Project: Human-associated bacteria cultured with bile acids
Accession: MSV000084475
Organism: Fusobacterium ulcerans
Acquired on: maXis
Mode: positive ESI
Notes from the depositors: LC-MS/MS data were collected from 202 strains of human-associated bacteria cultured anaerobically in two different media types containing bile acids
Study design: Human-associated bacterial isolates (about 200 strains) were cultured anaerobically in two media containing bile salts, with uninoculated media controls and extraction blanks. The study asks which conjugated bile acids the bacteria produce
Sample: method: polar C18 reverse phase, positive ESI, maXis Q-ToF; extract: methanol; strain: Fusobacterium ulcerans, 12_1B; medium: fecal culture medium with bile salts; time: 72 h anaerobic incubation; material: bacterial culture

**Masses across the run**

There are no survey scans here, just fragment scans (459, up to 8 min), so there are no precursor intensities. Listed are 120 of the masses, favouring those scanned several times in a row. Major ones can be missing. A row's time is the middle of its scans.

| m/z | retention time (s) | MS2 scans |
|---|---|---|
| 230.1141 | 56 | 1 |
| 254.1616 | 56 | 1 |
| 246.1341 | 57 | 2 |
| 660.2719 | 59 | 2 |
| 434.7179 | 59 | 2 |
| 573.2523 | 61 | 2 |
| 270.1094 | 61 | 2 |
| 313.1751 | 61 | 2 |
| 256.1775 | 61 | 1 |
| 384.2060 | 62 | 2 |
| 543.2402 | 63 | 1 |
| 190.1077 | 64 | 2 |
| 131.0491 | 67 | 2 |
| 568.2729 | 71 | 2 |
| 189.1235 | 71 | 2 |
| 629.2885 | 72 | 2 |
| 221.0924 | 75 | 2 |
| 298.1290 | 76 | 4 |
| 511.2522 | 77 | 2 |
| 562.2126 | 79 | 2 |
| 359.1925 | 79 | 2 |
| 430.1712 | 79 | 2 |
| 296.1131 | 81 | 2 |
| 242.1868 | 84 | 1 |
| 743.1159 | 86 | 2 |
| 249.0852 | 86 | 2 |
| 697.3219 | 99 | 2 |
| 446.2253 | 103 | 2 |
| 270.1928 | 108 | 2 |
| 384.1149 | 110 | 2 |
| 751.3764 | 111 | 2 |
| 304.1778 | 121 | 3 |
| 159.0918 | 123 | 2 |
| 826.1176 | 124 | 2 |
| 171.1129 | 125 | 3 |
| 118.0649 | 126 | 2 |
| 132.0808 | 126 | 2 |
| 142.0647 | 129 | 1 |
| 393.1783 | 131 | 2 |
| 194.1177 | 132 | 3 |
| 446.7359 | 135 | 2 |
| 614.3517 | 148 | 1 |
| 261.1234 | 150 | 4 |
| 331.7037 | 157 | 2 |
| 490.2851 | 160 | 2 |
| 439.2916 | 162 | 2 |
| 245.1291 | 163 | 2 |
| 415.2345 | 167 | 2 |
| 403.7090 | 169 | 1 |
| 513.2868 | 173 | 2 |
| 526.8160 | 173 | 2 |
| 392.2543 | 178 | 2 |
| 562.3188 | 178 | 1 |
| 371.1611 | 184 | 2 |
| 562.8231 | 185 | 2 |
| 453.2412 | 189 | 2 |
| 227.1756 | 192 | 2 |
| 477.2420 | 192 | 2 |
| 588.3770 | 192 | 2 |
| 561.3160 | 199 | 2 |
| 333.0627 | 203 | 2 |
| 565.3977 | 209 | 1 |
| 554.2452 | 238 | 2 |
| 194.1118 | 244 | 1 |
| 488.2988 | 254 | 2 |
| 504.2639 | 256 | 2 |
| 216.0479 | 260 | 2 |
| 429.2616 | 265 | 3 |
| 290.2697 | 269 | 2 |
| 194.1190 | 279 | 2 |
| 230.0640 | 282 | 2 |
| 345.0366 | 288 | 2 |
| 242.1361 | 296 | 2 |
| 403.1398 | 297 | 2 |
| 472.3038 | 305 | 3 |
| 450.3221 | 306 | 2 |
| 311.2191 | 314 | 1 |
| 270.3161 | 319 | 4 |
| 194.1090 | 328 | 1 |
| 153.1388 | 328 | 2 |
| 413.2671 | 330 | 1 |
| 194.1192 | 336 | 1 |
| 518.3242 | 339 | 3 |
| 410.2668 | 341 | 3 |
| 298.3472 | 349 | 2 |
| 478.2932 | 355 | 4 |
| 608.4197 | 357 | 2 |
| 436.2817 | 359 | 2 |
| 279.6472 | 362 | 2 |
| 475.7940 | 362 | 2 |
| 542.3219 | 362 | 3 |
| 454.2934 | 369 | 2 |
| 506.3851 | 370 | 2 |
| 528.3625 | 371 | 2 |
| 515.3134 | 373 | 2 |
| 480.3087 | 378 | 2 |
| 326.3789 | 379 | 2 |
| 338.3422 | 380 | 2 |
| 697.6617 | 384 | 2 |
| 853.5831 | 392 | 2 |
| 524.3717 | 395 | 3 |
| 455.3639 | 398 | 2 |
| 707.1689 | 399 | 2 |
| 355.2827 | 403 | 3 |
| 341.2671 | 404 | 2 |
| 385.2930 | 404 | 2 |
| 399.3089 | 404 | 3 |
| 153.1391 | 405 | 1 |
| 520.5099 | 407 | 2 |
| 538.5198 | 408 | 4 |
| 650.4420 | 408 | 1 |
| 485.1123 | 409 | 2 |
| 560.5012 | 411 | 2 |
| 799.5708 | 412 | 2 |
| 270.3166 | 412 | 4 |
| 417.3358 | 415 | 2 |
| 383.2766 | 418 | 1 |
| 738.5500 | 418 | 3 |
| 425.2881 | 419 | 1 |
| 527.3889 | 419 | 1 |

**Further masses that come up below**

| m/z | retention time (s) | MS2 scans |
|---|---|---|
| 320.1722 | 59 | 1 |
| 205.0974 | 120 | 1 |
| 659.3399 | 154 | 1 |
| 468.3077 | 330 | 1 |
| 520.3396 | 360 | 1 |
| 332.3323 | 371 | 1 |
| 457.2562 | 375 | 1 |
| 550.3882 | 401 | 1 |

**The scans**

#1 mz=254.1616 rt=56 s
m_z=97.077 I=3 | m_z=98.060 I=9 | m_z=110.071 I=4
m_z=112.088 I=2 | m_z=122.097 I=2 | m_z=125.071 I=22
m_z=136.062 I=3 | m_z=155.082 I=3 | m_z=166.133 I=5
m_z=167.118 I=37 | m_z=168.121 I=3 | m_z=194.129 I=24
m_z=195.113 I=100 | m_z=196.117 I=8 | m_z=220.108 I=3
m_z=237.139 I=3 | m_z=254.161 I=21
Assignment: [M+H]+ of C11H19N5O2; a weak lead is Verpacamide A, NC(N)=NCCCC1NC(=O)C2CCCN2C1=O or something close to it. (p = 0.58) Class: Carboxylic acids and derivatives.

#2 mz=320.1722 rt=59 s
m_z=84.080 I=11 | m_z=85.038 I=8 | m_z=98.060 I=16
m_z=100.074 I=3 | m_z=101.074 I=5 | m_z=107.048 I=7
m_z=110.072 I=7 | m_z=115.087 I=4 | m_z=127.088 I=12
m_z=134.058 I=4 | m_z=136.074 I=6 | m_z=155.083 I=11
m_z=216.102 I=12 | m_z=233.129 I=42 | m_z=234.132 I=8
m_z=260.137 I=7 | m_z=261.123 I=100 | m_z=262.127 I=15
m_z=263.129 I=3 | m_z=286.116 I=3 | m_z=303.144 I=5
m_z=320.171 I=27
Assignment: [M+H]+ of C15H21N5O3; a weak lead is N=C(N)NCCCC1NC(=O)C(Cc2ccc(O)cc2)NC1=O or something close to it. (p = 0.64)

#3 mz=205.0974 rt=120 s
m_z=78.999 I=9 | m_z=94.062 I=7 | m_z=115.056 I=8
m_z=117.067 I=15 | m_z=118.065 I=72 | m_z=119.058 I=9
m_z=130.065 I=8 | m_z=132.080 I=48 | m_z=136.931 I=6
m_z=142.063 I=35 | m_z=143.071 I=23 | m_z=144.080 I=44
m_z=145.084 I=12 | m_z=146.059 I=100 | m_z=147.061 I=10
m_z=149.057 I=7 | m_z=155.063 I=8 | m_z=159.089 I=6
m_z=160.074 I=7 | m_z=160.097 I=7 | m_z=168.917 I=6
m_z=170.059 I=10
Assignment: [M+H]+ of C11H12N2O2, probably Tryptophan, NC(Cc1c[nH]c2ccccc12)C(=O)O. (p = 0.76). Class: Indoles and derivatives. A better scan would help confirm this.
Structure candidates for C11H12N2O2 [M+H]+, most likely first: Tryptophan, NC(Cc1c[nH]c2ccccc12)C(=O)O (0.76) | not listed (0.24)

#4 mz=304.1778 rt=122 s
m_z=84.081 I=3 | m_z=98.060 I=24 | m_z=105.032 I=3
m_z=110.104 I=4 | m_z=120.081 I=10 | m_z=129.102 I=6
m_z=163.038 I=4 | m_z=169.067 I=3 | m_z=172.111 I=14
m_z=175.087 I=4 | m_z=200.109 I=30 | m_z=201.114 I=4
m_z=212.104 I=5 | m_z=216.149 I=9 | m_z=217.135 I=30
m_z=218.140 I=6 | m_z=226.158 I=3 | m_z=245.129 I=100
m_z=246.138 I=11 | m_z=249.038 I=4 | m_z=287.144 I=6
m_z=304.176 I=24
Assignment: Likely N=C(N)NCCCC1NC(=O)C(Cc2ccccc2)NC1=O or a close isomer (C15H21N5O2, [M+H]+). (p = 0.75) Class: Carboxylic acids and derivatives.

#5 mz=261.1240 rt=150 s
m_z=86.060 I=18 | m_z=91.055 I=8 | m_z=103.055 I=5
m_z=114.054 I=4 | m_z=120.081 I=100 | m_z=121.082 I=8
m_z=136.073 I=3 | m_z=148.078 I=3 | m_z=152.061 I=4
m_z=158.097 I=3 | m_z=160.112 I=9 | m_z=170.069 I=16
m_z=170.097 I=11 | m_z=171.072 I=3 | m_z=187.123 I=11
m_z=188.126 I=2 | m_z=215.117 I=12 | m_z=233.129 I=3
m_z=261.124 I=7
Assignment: Formula C14H16N2O3, ion [M+H]+. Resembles cyclo(-L-Phe-D-6-Hyp) (C1CCC2(O)C(=O)NC(Cc3ccccc3)C(=O)N12) but not peak for peak; possibly an isomer. Alternative with the same formula: cyclo(Phe-4-Hyp) (O=C1NC(Cc2ccccc2)C(=O)N2CC(O)CC12). Compound class: Organic acids and derivatives > Carboxylic acids and derivatives.

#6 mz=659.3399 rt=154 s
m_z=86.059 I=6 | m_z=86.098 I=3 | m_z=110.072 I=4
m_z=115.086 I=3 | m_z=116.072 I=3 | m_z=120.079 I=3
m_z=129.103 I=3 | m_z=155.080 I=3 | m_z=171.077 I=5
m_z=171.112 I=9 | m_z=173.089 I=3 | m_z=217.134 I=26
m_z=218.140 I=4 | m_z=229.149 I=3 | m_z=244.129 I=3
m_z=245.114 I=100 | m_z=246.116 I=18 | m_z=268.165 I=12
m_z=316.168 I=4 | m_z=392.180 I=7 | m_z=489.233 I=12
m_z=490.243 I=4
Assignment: Likely CC(NC(=O)C(N)C(C)C)C(=O)N1CCCC1C(=O)NC(Cc1ccccc1)C(=O)N1CCCC1C(=O)NC(CCC(=O)O)C(=O)O or a close isomer (C32H46N6O9, [M+H]+). (p = 0.78) Class: Carboxylic acids and derivatives.

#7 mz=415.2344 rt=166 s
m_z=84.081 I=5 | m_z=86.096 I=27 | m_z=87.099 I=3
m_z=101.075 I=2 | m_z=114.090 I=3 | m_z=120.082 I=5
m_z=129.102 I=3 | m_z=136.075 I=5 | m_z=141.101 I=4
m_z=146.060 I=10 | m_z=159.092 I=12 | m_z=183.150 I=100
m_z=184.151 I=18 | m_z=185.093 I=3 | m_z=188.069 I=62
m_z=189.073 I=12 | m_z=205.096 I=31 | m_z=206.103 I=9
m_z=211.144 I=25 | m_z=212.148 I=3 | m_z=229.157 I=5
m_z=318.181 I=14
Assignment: [M+H]+ of C22H30N4O4; a weak lead is CC(C)CC(NC(=O)C1CCCN1)C(=O)NC(Cc1c[nH]c2ccccc12)C(=O)O or something close to it. (p = 0.52).
Structure candidates for C22H30N4O4 [M+H]+, most likely first: CC(C)CC(NC(=O)C1CCCN1)C(=O)NC(Cc1c[nH]c2ccccc12)C(=O)O (0.27) | CCC(C)C(NC(=O)C1CCCN1)C(=O)NC(Cc1c[nH]c2ccccc12)C(=O)O (0.20) | not listed (0.53)

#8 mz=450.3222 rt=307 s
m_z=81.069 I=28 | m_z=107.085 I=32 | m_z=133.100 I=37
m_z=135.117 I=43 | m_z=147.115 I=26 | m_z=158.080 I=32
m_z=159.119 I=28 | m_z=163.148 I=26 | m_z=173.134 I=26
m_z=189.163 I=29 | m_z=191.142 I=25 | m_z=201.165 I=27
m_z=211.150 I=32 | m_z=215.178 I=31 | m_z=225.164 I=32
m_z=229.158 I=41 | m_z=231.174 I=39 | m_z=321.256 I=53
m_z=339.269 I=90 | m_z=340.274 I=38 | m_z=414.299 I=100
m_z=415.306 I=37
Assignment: Glycoursodeoxycholic acid, CC(CCC(=O)NCC(=O)O)C1CCC2C3C(O)CC4CC(O)CCC4(C)C3CCC12C or a close isomer (C26H43NO5, [M+H]+). (p = 0.96). Class: Steroids and steroid derivatives.
Structure candidates for C26H43NO5 [M+H]+, most likely first: Glycoursodeoxycholic acid, CC(CCC(=O)NCC(=O)O)C1CCC2C3C(O)CC4CC(O)CCC4(C)C3CCC12C (0.35) | glycodeoxycholic acid, CC(CCC(=O)NCC(=O)O)C1CCC2C3CCC4CC(O)CCC4(C)C3CC(O)C12C (0.10) | Glycohyodeoxycholic acid, CC(CCC(=O)NCC(=O)O)C1CCC2C3CC(O)C4CC(O)CCC4(C)C3CCC12C (0.05) | not listed (0.50)

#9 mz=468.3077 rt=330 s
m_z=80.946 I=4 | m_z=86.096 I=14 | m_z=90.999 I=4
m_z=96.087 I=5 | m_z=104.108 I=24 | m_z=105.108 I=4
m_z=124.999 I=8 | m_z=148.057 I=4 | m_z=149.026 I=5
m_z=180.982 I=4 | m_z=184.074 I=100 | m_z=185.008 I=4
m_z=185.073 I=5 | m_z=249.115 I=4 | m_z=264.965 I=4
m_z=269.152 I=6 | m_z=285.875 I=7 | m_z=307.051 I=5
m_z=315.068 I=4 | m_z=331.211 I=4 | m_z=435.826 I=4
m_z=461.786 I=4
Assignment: Fragments are those of a lysophosphatidylcholine. Mass fits LPC 14:0, C22H46NO7P, as [M+H]+. Branching and the place of the chain on the backbone are not determined.

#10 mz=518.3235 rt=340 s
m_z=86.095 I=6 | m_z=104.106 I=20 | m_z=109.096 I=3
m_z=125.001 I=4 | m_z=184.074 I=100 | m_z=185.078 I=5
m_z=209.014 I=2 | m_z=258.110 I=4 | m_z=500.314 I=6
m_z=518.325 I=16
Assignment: [M+H]+ of LPC 18:3, C26H48NO7P (rule-based lipid annotation).

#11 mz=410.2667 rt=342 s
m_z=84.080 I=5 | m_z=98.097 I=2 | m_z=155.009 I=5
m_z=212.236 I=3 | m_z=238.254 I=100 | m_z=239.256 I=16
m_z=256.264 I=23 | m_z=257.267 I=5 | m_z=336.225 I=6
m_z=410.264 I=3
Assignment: Probably LPE O-14:1, C19H40NO6P, as [M+H]+. A better scan would help confirm this. (p = 0.71)

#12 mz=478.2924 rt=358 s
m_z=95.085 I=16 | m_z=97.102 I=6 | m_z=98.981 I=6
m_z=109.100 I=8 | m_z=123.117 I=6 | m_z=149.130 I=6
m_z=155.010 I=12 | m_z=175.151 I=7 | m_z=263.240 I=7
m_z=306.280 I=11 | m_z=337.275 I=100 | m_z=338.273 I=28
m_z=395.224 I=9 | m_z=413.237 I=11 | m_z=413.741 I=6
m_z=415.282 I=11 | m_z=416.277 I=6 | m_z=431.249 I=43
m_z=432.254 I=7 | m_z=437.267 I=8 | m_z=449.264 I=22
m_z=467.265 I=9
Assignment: Fragments are those of a lysophosphatidylethanolamine. Mass fits LPE 18:2, C23H44NO7P, as [M+H]+.

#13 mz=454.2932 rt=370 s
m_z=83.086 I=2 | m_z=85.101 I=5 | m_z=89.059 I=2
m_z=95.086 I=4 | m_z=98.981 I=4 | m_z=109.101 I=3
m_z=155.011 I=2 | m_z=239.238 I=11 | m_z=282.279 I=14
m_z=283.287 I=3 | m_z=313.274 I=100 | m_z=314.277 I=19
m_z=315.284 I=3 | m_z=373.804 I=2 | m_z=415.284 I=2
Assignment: lysophosphatidylethanolamine; LPE 16:0; C21H44NO7P; [M+H]+.

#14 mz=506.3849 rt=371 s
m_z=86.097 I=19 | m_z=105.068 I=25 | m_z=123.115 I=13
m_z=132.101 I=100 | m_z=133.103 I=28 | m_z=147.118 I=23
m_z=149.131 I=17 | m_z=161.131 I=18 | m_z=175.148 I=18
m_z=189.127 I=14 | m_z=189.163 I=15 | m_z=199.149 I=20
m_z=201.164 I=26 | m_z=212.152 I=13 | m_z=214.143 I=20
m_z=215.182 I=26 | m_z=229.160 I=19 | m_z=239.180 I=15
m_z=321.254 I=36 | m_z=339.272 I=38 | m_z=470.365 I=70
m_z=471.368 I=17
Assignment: Likely leucinodeoxycholic acid, CC(C)CC(NC(=O)CCC(C)C1CCC2C3CCC4CC(O)CCC4(C)C3CC(O)C12C)C(=O)O or a close isomer (C30H51NO5, [M+H]+).

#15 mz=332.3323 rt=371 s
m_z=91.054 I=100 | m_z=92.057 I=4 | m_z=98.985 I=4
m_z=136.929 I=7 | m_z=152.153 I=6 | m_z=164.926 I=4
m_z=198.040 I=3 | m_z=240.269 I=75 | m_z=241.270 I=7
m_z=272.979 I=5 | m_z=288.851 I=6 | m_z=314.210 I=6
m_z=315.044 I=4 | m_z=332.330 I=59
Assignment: [M]+ of C23H42N; a weak lead is Benzyl-dimethyl-tetradecylammonium, CCCCCCCCCCCCCC[N+](C)(C)Cc1ccccc1 or something close to it. (p = 0.54) Class: Benzene and substituted derivatives. A better scan would help confirm this.

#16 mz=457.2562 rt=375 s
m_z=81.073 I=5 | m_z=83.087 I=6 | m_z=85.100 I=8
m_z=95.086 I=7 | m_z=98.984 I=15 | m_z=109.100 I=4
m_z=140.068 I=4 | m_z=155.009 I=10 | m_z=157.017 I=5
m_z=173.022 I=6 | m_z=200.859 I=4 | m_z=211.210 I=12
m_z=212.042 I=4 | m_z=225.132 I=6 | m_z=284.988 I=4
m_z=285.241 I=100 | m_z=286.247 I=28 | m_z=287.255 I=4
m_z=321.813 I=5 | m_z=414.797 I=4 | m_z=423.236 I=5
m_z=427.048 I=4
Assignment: Probably LPG 14:0, C20H41O9P, as [M+H]+. A better scan would help confirm this. (p = 0.76)

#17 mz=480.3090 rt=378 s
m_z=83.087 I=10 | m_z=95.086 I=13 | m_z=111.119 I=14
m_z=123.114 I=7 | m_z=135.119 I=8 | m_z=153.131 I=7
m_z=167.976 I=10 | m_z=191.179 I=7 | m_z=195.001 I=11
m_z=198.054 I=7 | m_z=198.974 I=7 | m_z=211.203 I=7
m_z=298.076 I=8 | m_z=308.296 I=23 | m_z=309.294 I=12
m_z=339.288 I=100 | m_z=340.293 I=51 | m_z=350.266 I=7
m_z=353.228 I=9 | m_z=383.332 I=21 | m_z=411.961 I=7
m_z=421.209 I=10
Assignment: [M+H]+ of LPE 18:1, C23H46NO7P (rule-based lipid annotation).

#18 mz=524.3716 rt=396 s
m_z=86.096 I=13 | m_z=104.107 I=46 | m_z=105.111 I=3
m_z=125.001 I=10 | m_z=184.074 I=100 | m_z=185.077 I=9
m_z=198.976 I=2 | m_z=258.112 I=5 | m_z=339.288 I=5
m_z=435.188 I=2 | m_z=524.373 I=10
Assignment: Level 3: LPC 18:0 | C26H54NO7P | [M+H]+.

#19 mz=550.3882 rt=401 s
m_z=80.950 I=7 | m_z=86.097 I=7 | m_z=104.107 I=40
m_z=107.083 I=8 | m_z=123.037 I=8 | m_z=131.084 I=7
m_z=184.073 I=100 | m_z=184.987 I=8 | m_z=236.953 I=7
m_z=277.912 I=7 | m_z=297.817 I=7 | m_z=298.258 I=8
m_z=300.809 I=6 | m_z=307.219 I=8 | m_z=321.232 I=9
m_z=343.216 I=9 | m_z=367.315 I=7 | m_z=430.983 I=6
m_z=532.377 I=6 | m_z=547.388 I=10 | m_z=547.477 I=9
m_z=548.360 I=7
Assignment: Fragments are those of a lysophosphatidylcholine. Mass fits LPC 20:1, C28H56NO7P, as [M+H]+.

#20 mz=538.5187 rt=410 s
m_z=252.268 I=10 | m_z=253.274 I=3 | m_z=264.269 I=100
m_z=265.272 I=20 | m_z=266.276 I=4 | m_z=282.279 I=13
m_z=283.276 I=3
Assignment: The fragments point to ceramide: Cer 18:1;O2/16:0, C34H67NO3, [M+H]+.

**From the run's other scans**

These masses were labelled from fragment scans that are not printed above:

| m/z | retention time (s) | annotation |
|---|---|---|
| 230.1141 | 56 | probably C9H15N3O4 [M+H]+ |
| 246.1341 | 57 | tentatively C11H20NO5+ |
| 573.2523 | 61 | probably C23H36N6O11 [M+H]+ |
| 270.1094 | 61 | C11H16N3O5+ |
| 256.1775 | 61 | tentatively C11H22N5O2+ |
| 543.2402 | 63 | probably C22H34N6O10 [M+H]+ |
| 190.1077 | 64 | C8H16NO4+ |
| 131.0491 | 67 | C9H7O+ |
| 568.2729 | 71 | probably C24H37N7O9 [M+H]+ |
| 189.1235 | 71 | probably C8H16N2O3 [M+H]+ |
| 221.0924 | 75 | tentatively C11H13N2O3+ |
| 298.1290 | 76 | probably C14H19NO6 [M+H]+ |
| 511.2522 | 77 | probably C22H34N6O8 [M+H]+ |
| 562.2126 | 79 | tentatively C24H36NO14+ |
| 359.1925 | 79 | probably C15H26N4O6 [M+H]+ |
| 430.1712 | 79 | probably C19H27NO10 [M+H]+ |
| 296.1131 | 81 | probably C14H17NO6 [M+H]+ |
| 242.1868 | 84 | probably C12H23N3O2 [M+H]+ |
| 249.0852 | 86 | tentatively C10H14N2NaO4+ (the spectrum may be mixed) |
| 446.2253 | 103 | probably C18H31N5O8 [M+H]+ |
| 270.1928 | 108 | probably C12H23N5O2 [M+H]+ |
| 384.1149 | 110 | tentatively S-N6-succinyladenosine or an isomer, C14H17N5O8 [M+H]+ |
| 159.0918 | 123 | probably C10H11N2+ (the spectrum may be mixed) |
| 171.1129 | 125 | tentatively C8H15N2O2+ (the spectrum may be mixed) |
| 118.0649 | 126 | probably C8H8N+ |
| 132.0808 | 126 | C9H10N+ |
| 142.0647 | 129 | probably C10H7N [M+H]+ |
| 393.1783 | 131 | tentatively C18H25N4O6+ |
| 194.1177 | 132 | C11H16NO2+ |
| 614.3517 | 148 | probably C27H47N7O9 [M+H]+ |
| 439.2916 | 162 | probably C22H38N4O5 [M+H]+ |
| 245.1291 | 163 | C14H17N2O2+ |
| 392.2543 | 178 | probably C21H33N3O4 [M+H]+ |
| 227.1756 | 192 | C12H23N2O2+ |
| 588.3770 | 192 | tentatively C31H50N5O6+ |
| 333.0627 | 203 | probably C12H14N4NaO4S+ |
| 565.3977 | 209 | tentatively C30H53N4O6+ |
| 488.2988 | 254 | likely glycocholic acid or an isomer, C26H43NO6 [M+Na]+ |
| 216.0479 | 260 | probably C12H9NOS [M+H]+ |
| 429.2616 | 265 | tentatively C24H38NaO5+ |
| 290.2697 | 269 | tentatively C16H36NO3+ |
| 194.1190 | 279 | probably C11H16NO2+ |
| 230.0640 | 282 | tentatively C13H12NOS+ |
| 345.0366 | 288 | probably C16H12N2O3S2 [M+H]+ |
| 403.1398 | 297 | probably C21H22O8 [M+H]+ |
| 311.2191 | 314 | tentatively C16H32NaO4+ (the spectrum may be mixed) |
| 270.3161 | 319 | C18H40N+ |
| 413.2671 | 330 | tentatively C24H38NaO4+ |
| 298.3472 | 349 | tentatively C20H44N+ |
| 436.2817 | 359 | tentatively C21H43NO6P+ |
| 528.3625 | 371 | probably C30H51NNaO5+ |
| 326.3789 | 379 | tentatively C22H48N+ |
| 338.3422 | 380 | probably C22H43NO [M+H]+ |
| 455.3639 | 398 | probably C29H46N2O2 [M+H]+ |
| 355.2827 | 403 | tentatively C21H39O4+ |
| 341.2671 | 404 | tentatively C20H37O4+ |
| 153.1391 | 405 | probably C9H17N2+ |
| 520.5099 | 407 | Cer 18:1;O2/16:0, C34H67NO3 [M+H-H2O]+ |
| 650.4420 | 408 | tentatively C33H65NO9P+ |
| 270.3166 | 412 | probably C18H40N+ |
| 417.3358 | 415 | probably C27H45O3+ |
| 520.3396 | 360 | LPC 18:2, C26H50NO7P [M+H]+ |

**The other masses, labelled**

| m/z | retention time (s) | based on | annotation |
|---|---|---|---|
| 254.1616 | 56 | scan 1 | tentatively Verpacamide A or an isomer, C11H19N5O2 [M+H]+ |
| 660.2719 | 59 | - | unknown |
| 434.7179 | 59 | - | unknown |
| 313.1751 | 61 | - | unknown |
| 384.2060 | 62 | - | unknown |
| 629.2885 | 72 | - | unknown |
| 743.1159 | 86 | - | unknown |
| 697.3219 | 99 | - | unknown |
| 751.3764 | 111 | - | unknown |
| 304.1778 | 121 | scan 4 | likely N=C(N)NCCCC1NC(=O)C(Cc2ccccc2)NC1=O or an isomer, C15H21N5O2 [M+H]+ |
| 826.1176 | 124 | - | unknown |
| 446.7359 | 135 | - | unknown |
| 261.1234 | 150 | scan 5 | tentatively cyclo(-L-Phe-D-6-Hyp) or an isomer, C14H16N2O3 [M+H]+ |
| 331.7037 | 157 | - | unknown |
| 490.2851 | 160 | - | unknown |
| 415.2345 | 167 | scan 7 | tentatively CC(C)CC(NC(=O)C1CCCN1)C(=O)NC(Cc1c[nH]c2ccccc12)C(=O)O or an isomer, C22H30N4O4 [M+H]+ |
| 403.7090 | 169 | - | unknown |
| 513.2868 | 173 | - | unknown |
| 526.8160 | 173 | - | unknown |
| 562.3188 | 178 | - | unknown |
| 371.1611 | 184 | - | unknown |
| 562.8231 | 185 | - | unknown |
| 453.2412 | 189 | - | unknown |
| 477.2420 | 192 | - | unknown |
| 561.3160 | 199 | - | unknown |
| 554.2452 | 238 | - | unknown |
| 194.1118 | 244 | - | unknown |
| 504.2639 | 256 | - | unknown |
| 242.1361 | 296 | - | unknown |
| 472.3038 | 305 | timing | probably [M+Na]+ of the molecule that gives 450.3221 (Glycoursodeoxycholic acid or an isomer) |
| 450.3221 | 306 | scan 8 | Glycoursodeoxycholic acid or an isomer, C26H43NO5 [M+H]+ |
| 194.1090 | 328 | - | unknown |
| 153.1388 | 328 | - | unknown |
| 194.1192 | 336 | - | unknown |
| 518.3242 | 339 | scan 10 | LPC 18:3, C26H48NO7P [M+H]+ |
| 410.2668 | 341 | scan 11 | likely LPE O-14:1, C19H40NO6P [M+H]+ |
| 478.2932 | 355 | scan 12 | LPE 18:2, C23H44NO7P [M+H]+ |
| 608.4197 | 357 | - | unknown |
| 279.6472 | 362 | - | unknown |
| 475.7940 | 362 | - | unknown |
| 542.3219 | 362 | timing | probably [M+Na]+ of the molecule that gives 520.3396 (LPC 18:2) |
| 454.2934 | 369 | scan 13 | LPE 16:0, C21H44NO7P [M+H]+ |
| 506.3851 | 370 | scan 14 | likely leucinodeoxycholic acid or an isomer, C30H51NO5 [M+H]+ |
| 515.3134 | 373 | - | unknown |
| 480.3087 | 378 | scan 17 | LPE 18:1, C23H46NO7P [M+H]+ |
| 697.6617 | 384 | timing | probably [2M+Na]+ of the molecule that gives 338.3422 (C22H43NO) |
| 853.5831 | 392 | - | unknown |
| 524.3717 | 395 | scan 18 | LPC 18:0, C26H54NO7P [M+H]+ |
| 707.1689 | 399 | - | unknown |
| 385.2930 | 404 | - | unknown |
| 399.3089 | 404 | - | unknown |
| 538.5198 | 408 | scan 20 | Cer 18:1;O2/16:0, C34H67NO3 [M+H]+ |
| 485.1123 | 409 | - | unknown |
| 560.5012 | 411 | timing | probably [M+Na]+ of the molecule that gives 538.5198 (Cer 18:1;O2/16:0) |
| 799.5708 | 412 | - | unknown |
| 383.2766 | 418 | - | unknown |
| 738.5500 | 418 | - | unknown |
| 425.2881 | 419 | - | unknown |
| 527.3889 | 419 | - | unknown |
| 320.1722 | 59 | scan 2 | tentatively N=C(N)NCCCC1NC(=O)C(Cc2ccc(O)cc2)NC1=O or an isomer, C15H21N5O3 [M+H]+ |
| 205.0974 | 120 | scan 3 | likely Tryptophan, C11H12N2O2 [M+H]+ |
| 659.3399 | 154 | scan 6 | likely CC(NC(=O)C(N)C(C)C)C(=O)N1CCCC1C(=O)NC(Cc1ccccc1)C(=O)N1CCCC1C(=O)NC(CCC(=O)O)C(=O)O or an isomer, C32H46N6O9 [M+H]+ |
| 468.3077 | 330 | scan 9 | LPC 14:0, C22H46NO7P [M+H]+ |
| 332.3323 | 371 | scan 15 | tentatively Benzyl-dimethyl-tetradecylammonium or an isomer, C23H42N [M]+, usually a lab contaminant |
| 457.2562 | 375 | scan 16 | likely LPG 14:0, C20H41O9P [M+H]+ |
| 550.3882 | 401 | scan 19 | LPC 20:1, C28H56NO7P [M+H]+ |

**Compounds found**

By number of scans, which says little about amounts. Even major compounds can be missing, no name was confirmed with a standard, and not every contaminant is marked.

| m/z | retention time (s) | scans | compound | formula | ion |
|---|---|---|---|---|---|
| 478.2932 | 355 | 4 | LPE 18:2 | C23H44NO7P | [M+H]+ |
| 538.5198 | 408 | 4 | Cer 18:1;O2/16:0 | C34H67NO3 | [M+H]+ |
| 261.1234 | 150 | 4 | tentatively cyclo(-L-Phe-D-6-Hyp) or an isomer | C14H16N2O3 | [M+H]+ |
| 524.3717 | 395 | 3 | LPC 18:0 | C26H54NO7P | [M+H]+ |
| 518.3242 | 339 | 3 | LPC 18:3 | C26H48NO7P | [M+H]+ |
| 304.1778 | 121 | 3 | likely N=C(N)NCCCC1NC(=O)C(Cc2ccccc2)NC1=O or an isomer | C15H21N5O2 | [M+H]+ |
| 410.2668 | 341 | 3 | likely LPE O-14:1 | C19H40NO6P | [M+H]+ |
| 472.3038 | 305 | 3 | Glycoursodeoxycholic acid or an isomer | C26H43NO5 | probably [M+Na]+ |
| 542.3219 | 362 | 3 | LPC 18:2 | C26H50NO7P | probably [M+Na]+ |
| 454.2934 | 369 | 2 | LPE 16:0 | C21H44NO7P | [M+H]+ |
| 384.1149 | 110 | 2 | tentatively S-N6-succinyladenosine or an isomer | C14H17N5O8 | [M+H]+ |
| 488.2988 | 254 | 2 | likely glycocholic acid or an isomer | C26H43NO6 | [M+Na]+ |
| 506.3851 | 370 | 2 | likely leucinodeoxycholic acid or an isomer | C30H51NO5 | [M+H]+ |
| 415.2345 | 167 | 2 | tentatively CC(C)CC(NC(=O)C1CCCN1)C(=O)NC(Cc1c[nH]c2ccccc12)C(=O)O or an isomer | C22H30N4O4 | [M+H]+ |
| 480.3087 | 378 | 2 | LPE 18:1 | C23H46NO7P | [M+H]+ |
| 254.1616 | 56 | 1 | tentatively Verpacamide A or an isomer | C11H19N5O2 | [M+H]+ |
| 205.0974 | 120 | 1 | likely Tryptophan | C11H12N2O2 | [M+H]+ |
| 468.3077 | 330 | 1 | LPC 14:0 | C22H46NO7P | [M+H]+ |
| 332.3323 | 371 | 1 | tentatively Benzyl-dimethyl-tetradecylammonium or an isomer, usually a lab contaminant | C23H42N | [M]+ |
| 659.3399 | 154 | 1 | likely CC(NC(=O)C(N)C(C)C)C(=O)N1CCCC1C(=O)NC(Cc1ccccc1)C(=O)N1CCCC1C(=O)NC(CCC(=O)O)C(=O)O or an isomer | C32H46N6O9 | [M+H]+ |
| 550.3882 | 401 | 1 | LPC 20:1 | C28H56NO7P | [M+H]+ |
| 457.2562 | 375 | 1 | likely LPG 14:0 | C20H41O9P | [M+H]+ |
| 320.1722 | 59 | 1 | tentatively N=C(N)NCCCC1NC(=O)C(Cc2ccc(O)cc2)NC1=O or an isomer | C15H21N5O3 | [M+H]+ |